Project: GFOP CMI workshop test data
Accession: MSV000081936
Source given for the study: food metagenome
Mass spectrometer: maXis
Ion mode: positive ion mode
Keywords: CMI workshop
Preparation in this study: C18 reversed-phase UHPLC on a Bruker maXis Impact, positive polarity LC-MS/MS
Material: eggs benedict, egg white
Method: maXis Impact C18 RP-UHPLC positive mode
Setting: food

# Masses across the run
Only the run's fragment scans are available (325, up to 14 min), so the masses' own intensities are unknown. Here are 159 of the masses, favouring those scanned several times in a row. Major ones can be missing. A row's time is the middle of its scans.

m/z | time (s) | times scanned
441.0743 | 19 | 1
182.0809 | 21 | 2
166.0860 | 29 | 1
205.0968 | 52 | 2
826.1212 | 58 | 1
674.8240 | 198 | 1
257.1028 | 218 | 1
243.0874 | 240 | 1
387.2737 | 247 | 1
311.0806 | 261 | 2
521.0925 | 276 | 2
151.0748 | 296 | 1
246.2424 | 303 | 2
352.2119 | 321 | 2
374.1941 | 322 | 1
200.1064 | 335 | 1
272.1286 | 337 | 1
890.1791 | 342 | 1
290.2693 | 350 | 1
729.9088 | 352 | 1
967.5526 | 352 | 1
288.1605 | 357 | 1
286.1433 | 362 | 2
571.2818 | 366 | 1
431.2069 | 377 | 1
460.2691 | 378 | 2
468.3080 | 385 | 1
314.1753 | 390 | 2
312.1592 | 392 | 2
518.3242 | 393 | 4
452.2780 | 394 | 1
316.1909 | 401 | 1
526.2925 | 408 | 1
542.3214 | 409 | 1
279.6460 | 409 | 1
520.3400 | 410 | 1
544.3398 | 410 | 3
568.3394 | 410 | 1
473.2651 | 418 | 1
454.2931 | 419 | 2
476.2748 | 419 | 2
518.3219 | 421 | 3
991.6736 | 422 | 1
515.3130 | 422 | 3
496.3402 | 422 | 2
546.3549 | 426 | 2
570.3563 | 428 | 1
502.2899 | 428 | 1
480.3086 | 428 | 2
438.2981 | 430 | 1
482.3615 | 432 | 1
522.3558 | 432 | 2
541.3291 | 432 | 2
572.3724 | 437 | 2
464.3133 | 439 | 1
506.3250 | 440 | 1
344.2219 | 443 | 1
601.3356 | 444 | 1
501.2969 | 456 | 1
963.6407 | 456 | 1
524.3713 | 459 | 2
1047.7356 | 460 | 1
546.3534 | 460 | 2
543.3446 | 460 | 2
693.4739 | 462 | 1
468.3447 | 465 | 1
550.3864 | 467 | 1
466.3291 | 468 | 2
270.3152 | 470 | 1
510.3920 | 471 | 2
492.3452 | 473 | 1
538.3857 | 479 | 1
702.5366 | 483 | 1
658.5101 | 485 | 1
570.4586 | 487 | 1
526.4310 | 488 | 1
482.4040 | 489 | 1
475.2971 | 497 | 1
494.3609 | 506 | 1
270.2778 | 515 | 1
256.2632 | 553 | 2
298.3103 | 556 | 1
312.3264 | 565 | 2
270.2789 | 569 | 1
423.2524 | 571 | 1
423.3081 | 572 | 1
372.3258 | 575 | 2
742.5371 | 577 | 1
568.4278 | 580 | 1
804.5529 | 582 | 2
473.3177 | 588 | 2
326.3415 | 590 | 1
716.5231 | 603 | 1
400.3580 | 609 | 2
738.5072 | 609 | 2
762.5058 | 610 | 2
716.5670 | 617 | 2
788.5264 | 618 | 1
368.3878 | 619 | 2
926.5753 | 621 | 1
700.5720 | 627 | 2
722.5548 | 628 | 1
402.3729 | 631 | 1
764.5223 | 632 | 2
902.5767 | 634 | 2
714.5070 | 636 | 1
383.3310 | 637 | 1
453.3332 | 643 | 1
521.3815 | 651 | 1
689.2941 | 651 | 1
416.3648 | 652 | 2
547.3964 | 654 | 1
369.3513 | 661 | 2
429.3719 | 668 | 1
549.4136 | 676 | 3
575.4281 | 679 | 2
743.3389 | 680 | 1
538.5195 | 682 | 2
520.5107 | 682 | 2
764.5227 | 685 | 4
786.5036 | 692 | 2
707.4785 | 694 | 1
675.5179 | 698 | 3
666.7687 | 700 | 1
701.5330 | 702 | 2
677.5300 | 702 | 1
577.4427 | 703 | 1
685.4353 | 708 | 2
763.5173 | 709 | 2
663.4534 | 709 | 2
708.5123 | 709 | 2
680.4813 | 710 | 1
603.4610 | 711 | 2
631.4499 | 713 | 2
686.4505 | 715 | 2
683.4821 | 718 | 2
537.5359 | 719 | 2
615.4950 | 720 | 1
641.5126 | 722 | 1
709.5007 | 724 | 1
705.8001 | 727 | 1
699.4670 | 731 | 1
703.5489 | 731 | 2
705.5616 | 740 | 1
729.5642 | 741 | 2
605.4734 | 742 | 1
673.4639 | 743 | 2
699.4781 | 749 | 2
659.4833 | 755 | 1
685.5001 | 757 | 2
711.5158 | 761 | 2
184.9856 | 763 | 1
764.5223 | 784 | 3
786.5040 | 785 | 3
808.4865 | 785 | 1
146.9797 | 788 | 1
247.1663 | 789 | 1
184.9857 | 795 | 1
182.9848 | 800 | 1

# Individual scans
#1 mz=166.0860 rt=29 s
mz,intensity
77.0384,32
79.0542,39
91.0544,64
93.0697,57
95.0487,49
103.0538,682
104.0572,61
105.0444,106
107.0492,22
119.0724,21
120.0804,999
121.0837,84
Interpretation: Phenylalanine, C9H11NO2, [M+H]+, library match (level 2). SMILES NC(Cc1ccccc1)C(=O)O.
Annotated peaks: 120.0804 = C8H10N+ phenylalanine immonium; 103.0538 = C8H7+; 95.0487 = C6H7O+; 93.0697 = C7H9+ from *Cc1ccccc1; 91.0544 = C7H7+ benzyl/tropylium; 79.0542 = C6H7+ from *c1ccccc1

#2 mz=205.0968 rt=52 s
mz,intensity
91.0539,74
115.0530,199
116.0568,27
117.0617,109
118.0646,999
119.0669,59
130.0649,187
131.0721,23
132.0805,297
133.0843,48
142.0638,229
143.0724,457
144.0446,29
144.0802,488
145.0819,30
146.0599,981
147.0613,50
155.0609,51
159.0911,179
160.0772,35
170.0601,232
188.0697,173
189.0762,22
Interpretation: Putatively Tryptophan (C11H12N2O2, [M+H]+): NC(Cc1c[nH]c2ccccc12)C(=O)O. Class: Organoheterocyclic compounds / Indoles and derivatives.
Annotated peaks: 188.0697 = C11H10NO2+; 170.0601 = C11H8NO+; 159.0911 = C10H11N2+ tryptophan immonium; 146.0599 = C9H8NO+; 144.0802 = C10H10N+; 143.0724 = C10H9N+•; 142.0638 = C10H8N+; 132.0805 = C9H10N+ from *Cc1c[nH]c2ccccc12; 130.0649 = C9H8N+ indolylmethyl (quinolinium); 118.0646 = C8H8N+ from *c1c[nH]c2ccccc12; 115.0530 = C9H7+; 91.0539 = C7H7+

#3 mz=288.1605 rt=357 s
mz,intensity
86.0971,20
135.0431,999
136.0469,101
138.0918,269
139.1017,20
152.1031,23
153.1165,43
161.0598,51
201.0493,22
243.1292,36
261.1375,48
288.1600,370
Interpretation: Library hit: Piperanine; C17H21NO3; [M+H]+; O=C(C=CCCc1ccc2c(c1)OCO2)N1CCCCC1. Class: Organoheterocyclic compounds > Benzodioxoles.
Annotated peaks: 288.1600 = precursor; 161.0598 = C10H9O2+; 138.0918 = C8H12NO+ from *C=CC(=O)N1CCCCC1; 135.0431 = C8H7O2+ methylenedioxybenzyl or methoxybenzoyl

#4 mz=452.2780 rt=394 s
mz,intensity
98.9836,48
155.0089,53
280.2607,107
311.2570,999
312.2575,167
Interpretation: Lipid: LPE 16:1 (C21H42NO7P, [M+H]+). The chain is known only by its carbons and double bonds.
Annotated peaks: 311.2570 = C19H35O3+; 155.0089 = C3H8O5P+; 98.9836 = H4O4P+

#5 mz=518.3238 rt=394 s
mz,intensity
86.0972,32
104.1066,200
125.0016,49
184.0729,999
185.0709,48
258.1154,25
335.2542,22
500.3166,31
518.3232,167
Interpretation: [M+H]+ of LPC 18:3, C26H48NO7P (rule-based lipid annotation).
Annotated peaks: 518.3232 = precursor; 184.0729 = C5H15NO4P+; 104.1066 = C5H14NO+

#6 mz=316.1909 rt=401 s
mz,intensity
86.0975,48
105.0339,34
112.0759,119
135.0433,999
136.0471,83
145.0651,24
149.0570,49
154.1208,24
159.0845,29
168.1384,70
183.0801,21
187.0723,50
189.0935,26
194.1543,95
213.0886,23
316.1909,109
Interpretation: Level 3: C19H25NO3 | [M+H]+ | piperettine or isomer | O=C(CCCCC=Cc1ccc2c(c1)OCO2)N1CCCCC1. Class: Benzodioxoles.
Annotated peaks: 316.1909 = precursor; 194.1543 = C12H20NO+; 145.0651 = C10H9O+; 135.0433 = C8H7O2+; 112.0759 = C6H10NO+

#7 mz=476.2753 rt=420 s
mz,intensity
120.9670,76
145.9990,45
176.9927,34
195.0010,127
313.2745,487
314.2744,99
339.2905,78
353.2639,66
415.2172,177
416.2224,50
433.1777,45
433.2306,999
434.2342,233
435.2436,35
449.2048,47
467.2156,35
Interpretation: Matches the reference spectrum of LPE 16:0: C21H44NO7P, ion [M+Na]+. Class: lysophosphatidylethanolamine.
Annotated peaks: 433.2306 = C19H39NaO7P+; 353.2639 = C19H38NaO4+; 176.9927 = C3H7NaO5P+; 145.9990 = C4H5NO3P+

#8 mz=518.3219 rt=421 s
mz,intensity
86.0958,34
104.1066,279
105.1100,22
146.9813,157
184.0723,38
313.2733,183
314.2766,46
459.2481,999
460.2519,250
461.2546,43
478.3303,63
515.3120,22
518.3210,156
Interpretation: Tentative: LPC 16:0 (C24H50NO7P, [M+Na]+). Branching and the place of the chain on the backbone are not determined. (lysophosphatidylcholine).
Annotated peaks: 459.2481 = C21H41NaO7P+; 313.2733 = C19H37O3+; 146.9813 = C2H5NaO4P+; 104.1066 = C5H14NO+; 86.0958 = C5H12N+

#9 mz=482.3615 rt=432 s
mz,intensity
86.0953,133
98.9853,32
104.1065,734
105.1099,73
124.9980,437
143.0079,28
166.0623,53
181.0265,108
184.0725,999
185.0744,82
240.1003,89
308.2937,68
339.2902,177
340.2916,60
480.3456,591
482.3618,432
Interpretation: Tentative: LPC O-16:0 (C24H52NO6P, [M+H]+).
Annotated peaks: 482.3618 = precursor; 184.0725 = C5H15NO4P+; 166.0623 = C5H13NO3P+; 104.1065 = C5H14NO+; 86.0953 = C5H12N+

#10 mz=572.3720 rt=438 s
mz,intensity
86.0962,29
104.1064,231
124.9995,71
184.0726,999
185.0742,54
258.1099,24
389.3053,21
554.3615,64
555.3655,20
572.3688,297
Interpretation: [M+H]+ of LPC 22:4, C30H54NO7P (rule-based lipid annotation). The chain is known only by its carbons and double bonds.
Annotated peaks: 572.3688 = precursor; 554.3615 = C30H53NO6P+; 184.0726 = C5H15NO4P+; 124.9995 = C2H6O4P+; 104.1064 = C5H14NO+

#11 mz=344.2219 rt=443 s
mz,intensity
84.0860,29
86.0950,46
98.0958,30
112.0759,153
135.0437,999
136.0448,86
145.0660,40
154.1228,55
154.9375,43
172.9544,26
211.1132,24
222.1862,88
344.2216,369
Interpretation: Neutral formula C21H29NO3 ([M+H]+); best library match Piperolein B, SMILES O=C(CCCCCCC=Cc1ccc2c(c1)OCO2)N1CCCCC1.
Annotated peaks: 344.2216 = precursor; 154.1228 = C9H16NO+ from *CCCC(=O)N1CCCCC1; 135.0437 = C8H7O2+; 112.0759 = C6H10NO+ from *C(=O)N1CCCCC1; 98.0958 = C6H12N+

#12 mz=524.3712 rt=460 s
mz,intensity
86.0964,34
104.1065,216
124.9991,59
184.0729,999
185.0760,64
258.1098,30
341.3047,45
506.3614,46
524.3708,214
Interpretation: Level 3: LPC 18:0 | C26H54NO7P | [M+H]+. Branching and the place of the chain on the backbone are not determined.
Annotated peaks: 524.3708 = precursor; 506.3614 = C26H53NO6P+; 341.3047 = C21H41O3+; 184.0729 = C5H15NO4P+; 124.9991 = C2H6O4P+; 104.1065 = C5H14NO+

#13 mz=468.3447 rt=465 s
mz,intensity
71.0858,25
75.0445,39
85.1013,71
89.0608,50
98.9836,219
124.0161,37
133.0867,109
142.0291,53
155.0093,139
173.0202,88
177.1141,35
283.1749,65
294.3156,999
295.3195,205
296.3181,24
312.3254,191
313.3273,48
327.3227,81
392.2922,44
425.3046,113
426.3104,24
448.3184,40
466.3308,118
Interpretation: Likely the lipid LPE O-18:0 (C23H50NO6P, [M+H]+).
Annotated peaks: 392.2922 = C20H43NO4P+; 312.3254 = C20H42NO+; 294.3156 = C20H40N+; 173.0202 = C3H10O6P+; 155.0093 = C3H8O5P+; 98.9836 = H4O4P+; 85.1013 = C6H13+

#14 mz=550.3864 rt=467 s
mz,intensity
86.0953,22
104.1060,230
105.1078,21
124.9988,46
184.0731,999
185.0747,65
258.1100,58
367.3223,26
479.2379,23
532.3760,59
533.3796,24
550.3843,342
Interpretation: [M+H]+ of LPC 20:1, C28H56NO7P (rule-based lipid annotation).
Annotated peaks: 550.3843 = precursor; 532.3760 = C28H55NO6P+; 258.1100 = C8H21NO6P+; 184.0731 = C5H15NO4P+; 124.9988 = C2H6O4P+; 104.1060 = C5H14NO+

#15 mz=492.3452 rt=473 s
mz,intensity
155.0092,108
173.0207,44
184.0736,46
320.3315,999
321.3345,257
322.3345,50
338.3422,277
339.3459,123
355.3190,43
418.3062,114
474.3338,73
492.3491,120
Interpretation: Likely the lipid LPE O-20:2 (C25H50NO6P, [M+H]+).
Annotated peaks: 474.3338 = C25H49NO5P+; 418.3062 = C22H45NO4P+; 355.3190 = C22H43O3+; 338.3422 = C22H44NO+; 320.3315 = C22H42N+; 184.0736 = C5H15NO4P+; 173.0207 = C3H10O6P+; 155.0092 = C3H8O5P+

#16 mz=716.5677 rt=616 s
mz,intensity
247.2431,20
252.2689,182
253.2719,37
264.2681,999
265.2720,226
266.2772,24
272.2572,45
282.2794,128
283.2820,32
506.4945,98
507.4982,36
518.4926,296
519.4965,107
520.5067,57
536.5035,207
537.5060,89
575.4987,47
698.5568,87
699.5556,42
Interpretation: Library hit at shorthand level: HexCer 34:1;O3 | C40H77NO9 | [M+H]+. Only the total of carbons and double bonds is known.
Annotated peaks: 698.5568 = C40H76NO8+; 536.5035 = C34H66NO3+; 520.5067 = C34H66NO2+; 518.4926 = C34H64NO2+; 282.2794 = C18H36NO+; 272.2572 = C16H34NO2+; 264.2681 = C18H34N+; 252.2689 = C17H34N+

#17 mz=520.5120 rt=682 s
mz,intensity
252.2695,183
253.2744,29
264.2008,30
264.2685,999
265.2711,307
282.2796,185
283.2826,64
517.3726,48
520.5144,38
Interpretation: Lipid Cer 18:1;O2/16:0 (C34H67NO3, [M+H-H2O]+), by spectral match. Compound class: ceramide.
Annotated peaks: 282.2796 = C18H36NO+; 264.2685 = C18H34N+

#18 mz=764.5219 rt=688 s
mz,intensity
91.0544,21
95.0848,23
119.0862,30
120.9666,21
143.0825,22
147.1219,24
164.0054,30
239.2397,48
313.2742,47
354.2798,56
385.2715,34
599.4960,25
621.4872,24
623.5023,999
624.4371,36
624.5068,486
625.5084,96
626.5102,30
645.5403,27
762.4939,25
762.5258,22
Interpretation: Lipid: PE 38:6 (C43H74NO8P, [M+H]+).
Annotated peaks: 623.5023 = C41H67O4+; 354.2798 = C24H36NO+; 313.2742 = C19H37O3+

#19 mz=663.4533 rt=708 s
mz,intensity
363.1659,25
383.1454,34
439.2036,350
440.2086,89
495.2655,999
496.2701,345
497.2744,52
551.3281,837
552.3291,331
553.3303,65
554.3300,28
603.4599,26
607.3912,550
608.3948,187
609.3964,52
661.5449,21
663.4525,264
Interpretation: C42H63O4P, seen as [M+H]+. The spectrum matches Tris(2,4-di-tert-butylphenyl)phosphate, CC(C)(C)c1ccc(OP(=O)(Oc2ccc(C(C)(C)C)cc2C(C)(C)C)Oc2ccc(C(C)(C)C)cc2C(C)(C)C)c(C(C)(C)C)c1 (MSI level 2).
Annotated peaks: 663.4525 = precursor; 607.3912 = C38H56O4P+; 551.3281 = C34H48O4P+; 495.2655 = C30H40O4P+; 439.2036 = C26H32O4P+

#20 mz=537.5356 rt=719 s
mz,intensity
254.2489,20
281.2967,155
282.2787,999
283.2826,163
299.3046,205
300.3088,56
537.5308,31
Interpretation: [M+H]+ of C34H68N2O2; a weak lead is N-[2-(hexadecanoylamino)ethyl]hexadecanamide, CCCCCCCCCCCCCCCC(=O)NCCNC(=O)CCCCCCCCCCCCCCC or something close to it. Class: Fatty Acyls.
Annotated peaks: 537.5308 = precursor; 299.3046 = C18H39N2O+; 282.2787 = C18H36NO+

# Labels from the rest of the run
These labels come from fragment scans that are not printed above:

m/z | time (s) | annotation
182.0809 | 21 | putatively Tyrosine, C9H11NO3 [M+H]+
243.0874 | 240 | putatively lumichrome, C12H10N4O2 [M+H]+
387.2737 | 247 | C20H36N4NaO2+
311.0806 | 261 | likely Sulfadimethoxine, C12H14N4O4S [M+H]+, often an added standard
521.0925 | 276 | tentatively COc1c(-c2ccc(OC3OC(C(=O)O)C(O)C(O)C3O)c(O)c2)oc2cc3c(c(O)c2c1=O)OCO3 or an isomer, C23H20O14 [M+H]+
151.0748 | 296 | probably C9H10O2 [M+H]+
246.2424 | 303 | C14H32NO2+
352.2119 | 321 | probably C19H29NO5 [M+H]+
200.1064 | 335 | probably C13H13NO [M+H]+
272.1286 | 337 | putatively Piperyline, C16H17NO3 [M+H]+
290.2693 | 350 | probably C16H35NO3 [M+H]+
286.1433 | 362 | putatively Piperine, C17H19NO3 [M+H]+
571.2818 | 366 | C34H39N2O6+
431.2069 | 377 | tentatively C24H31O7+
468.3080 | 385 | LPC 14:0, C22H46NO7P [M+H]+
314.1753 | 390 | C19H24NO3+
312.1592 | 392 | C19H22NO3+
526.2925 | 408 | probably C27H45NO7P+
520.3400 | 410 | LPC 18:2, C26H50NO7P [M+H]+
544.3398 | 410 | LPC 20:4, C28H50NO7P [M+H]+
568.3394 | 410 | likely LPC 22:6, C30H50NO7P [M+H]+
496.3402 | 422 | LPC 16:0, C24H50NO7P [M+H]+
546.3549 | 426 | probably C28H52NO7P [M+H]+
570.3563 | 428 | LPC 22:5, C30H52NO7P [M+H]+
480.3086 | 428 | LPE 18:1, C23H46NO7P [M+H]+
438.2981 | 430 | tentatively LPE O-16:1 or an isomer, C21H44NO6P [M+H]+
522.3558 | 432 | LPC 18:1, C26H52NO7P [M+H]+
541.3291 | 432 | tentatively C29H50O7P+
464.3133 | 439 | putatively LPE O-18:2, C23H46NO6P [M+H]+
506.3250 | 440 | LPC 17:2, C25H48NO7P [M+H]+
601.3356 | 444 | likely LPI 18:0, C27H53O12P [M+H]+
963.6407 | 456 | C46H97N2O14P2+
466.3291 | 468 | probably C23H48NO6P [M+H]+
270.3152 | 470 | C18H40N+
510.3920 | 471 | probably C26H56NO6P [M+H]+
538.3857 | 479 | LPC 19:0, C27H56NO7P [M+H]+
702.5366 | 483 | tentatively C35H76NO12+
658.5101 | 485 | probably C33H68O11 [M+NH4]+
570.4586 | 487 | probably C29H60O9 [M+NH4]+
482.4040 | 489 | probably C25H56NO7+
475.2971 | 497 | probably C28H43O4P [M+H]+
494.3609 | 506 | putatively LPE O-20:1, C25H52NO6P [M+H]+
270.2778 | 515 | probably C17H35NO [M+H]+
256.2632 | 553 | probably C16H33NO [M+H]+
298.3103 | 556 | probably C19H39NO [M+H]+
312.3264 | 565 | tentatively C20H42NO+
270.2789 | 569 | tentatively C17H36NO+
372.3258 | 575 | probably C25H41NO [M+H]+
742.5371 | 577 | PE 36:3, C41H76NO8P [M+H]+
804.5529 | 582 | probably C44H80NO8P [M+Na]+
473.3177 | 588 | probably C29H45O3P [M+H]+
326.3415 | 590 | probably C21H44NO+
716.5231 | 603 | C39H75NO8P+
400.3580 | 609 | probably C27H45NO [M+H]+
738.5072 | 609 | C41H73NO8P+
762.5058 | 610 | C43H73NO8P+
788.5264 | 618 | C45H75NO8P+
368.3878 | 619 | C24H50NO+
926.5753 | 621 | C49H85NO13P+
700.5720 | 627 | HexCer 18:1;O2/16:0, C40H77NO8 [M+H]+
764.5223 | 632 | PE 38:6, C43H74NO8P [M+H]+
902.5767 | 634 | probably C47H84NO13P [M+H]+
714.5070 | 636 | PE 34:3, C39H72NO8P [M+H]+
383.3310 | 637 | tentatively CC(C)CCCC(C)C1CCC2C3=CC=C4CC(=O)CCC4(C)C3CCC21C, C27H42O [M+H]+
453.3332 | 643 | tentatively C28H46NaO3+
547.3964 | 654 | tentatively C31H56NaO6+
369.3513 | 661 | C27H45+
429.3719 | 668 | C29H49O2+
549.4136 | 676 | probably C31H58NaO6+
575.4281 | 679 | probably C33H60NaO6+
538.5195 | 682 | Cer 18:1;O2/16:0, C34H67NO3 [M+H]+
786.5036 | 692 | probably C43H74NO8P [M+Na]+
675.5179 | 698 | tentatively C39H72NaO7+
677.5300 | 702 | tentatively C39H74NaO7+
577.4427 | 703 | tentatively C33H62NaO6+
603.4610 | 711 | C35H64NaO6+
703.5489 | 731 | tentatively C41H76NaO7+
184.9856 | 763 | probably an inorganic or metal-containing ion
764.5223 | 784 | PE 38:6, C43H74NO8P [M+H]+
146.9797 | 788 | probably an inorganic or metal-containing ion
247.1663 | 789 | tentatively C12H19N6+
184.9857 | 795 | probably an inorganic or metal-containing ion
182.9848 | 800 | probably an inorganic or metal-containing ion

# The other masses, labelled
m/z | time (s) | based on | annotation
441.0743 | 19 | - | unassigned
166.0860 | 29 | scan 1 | putatively Phenylalanine, C9H11NO2 [M+H]+
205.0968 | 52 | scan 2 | putatively Tryptophan, C11H12N2O2 [M+H]+
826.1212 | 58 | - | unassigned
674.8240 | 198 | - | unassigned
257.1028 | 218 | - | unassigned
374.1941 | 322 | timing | probably [M+Na]+ of the molecule that gives 352.2119 (C19H29NO5)
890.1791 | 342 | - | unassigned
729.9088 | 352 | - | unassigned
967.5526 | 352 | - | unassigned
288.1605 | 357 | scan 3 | putatively Piperanine, C17H21NO3 [M+H]+
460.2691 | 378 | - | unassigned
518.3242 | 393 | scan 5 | LPC 18:3, C26H48NO7P [M+H]+
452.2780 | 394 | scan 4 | LPE 16:1, C21H42NO7P [M+H]+
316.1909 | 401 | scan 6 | tentatively piperettine or an isomer, C19H25NO3 [M+H]+
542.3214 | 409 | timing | probably [M+Na]+ of the molecule that gives 520.3400 (LPC 18:2)
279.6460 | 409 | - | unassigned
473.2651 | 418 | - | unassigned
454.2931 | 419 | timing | probably [M+H]+ of the molecule that gives 476.2748 (putatively LPE 16:0)
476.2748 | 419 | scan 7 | putatively LPE 16:0, C21H44NO7P [M+Na]+
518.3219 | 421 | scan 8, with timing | probably [M+Na]+ of the molecule that gives 496.3402 (LPC 16:0)
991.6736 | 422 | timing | probably [2M+H]+ of the molecule that gives 496.3402 (LPC 16:0)
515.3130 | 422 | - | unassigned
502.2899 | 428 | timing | probably [M+Na]+ of the molecule that gives 480.3086 (LPE 18:1)
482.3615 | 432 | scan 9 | tentatively LPC O-16:0 or an isomer, C24H52NO6P [M+H]+
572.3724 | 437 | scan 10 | LPC 22:4, C30H54NO7P [M+H]+
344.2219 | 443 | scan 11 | putatively Piperolein B, C21H29NO3 [M+H]+
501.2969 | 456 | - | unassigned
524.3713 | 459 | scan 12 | LPC 18:0, C26H54NO7P [M+H]+
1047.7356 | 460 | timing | probably [2M+H]+ of the molecule that gives 524.3713 (LPC 18:0)
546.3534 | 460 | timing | probably [M+Na]+ of the molecule that gives 524.3713 (LPC 18:0)
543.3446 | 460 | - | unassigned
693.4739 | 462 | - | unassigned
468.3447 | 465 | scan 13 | likely LPE O-18:0, C23H50NO6P [M+H]+
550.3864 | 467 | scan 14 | LPC 20:1, C28H56NO7P [M+H]+
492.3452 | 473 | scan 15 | likely LPE O-20:2, C25H50NO6P [M+H]+
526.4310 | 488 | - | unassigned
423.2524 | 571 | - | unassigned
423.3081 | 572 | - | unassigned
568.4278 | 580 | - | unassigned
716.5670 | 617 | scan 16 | putatively HexCer 34:1;O3, C40H77NO9 [M+H]+
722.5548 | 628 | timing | probably [M+Na]+ of the molecule that gives 700.5720 (HexCer 18:1;O2/16:0)
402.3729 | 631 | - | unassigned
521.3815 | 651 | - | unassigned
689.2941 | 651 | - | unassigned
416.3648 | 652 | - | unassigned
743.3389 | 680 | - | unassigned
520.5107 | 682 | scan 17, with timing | probably [M+H-H2O]+ of the molecule that gives 538.5195 (Cer 18:1;O2/16:0)
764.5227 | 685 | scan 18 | PE 38:6, C43H74NO8P [M+H]+
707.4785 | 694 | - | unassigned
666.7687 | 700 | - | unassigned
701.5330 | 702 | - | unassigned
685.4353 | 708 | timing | probably [M+Na]+ of the molecule that gives 663.4534 (putatively Tris(2,4-di-tert-butylphenyl)phosphate), usually a lab contaminant
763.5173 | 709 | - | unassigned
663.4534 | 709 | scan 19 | putatively Tris(2,4-di-tert-butylphenyl)phosphate, C42H63O4P [M+H]+, usually a lab contaminant
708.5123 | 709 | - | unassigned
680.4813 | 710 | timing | probably [M+NH4]+ of the molecule that gives 663.4534 (putatively Tris(2,4-di-tert-butylphenyl)phosphate), usually a lab contaminant
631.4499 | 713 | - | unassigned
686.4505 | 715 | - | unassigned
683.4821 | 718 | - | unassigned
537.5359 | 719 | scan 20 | tentatively N-[2-(hexadecanoylamino)ethyl]hexadecanamide or an isomer, C34H68N2O2 [M+H]+, usually a lab contaminant
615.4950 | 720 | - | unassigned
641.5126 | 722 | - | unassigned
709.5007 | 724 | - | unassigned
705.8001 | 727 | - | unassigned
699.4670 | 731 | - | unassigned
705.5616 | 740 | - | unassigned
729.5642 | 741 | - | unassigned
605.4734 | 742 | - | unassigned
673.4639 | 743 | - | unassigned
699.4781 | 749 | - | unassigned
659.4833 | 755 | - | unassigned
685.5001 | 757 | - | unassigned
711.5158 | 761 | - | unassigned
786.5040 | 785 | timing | probably [M+Na]+ of the molecule that gives 764.5223 (PE 38:6)
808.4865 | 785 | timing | probably [M+2Na-H]+ of the molecule that gives 764.5223 (PE 38:6)

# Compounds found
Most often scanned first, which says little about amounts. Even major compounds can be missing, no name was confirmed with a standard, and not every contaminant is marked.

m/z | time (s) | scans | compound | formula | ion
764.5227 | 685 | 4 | PE 38:6 | C43H74NO8P | [M+H]+
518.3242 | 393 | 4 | LPC 18:3 | C26H48NO7P | [M+H]+
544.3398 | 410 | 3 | LPC 20:4 | C28H50NO7P | [M+H]+
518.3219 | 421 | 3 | LPC 16:0 | C24H50NO7P | probably [M+Na]+
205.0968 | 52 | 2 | putatively Tryptophan | C11H12N2O2 | [M+H]+
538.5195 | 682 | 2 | Cer 18:1;O2/16:0 | C34H67NO3 | [M+H]+
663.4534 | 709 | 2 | putatively Tris(2,4-di-tert-butylphenyl)phosphate, usually a lab contaminant | C42H63O4P | [M+H]+
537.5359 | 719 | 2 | tentatively N-[2-(hexadecanoylamino)ethyl]hexadecanamide or an isomer, usually a lab contaminant | C34H68N2O2 | [M+H]+
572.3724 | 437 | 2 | LPC 22:4 | C30H54NO7P | [M+H]+
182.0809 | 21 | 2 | putatively Tyrosine | C9H11NO3 | [M+H]+
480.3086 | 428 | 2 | LPE 18:1 | C23H46NO7P | [M+H]+
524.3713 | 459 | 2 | LPC 18:0 | C26H54NO7P | [M+H]+
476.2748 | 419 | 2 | putatively LPE 16:0 | C21H44NO7P | [M+Na]+
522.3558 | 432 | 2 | LPC 18:1 | C26H52NO7P | [M+H]+
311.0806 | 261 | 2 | likely Sulfadimethoxine, often an added standard | C12H14N4O4S | [M+H]+
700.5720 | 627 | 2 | HexCer 18:1;O2/16:0 | C40H77NO8 | [M+H]+
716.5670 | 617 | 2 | putatively HexCer 34:1;O3 | C40H77NO9 | [M+H]+
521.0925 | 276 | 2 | tentatively COc1c(-c2ccc(OC3OC(C(=O)O)C(O)C(O)C3O)c(O)c2)oc2cc3c(c(O)c2c1=O)OCO3 or an isomer | C23H20O14 | [M+H]+
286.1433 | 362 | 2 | putatively Piperine | C17H19NO3 | [M+H]+
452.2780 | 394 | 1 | LPE 16:1 | C21H42NO7P | [M+H]+
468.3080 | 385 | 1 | LPC 14:0 | C22H46NO7P | [M+H]+
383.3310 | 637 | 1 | tentatively CC(C)CCCC(C)C1CCC2C3=CC=C4CC(=O)CCC4(C)C3CCC21C | C27H42O | [M+H]+
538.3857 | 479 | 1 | LPC 19:0 | C27H56NO7P | [M+H]+
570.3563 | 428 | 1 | LPC 22:5 | C30H52NO7P | [M+H]+
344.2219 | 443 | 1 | putatively Piperolein B | C21H29NO3 | [M+H]+
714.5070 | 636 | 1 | PE 34:3 | C39H72NO8P | [M+H]+
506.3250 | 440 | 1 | LPC 17:2 | C25H48NO7P | [M+H]+
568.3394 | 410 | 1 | likely LPC 22:6 | C30H50NO7P | [M+H]+
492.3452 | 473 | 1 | likely LPE O-20:2 | C25H50NO6P | [M+H]+
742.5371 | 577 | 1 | PE 36:3 | C41H76NO8P | [M+H]+
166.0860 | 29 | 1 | putatively Phenylalanine | C9H11NO2 | [M+H]+
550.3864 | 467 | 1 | LPC 20:1 | C28H56NO7P | [M+H]+
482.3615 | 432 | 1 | tentatively LPC O-16:0 or an isomer | C24H52NO6P | [M+H]+
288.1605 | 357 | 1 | putatively Piperanine | C17H21NO3 | [M+H]+
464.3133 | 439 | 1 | putatively LPE O-18:2 | C23H46NO6P | [M+H]+
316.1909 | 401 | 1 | tentatively piperettine or an isomer | C19H25NO3 | [M+H]+
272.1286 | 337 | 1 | putatively Piperyline | C16H17NO3 | [M+H]+
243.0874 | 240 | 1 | putatively lumichrome | C12H10N4O2 | [M+H]+
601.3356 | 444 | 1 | likely LPI 18:0 | C27H53O12P | [M+H]+
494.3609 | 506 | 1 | putatively LPE O-20:1 | C25H52NO6P | [M+H]+
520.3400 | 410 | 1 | LPC 18:2 | C26H50NO7P | [M+H]+
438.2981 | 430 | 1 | tentatively LPE O-16:1 or an isomer | C21H44NO6P | [M+H]+
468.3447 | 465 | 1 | likely LPE O-18:0 | C23H50NO6P | [M+H]+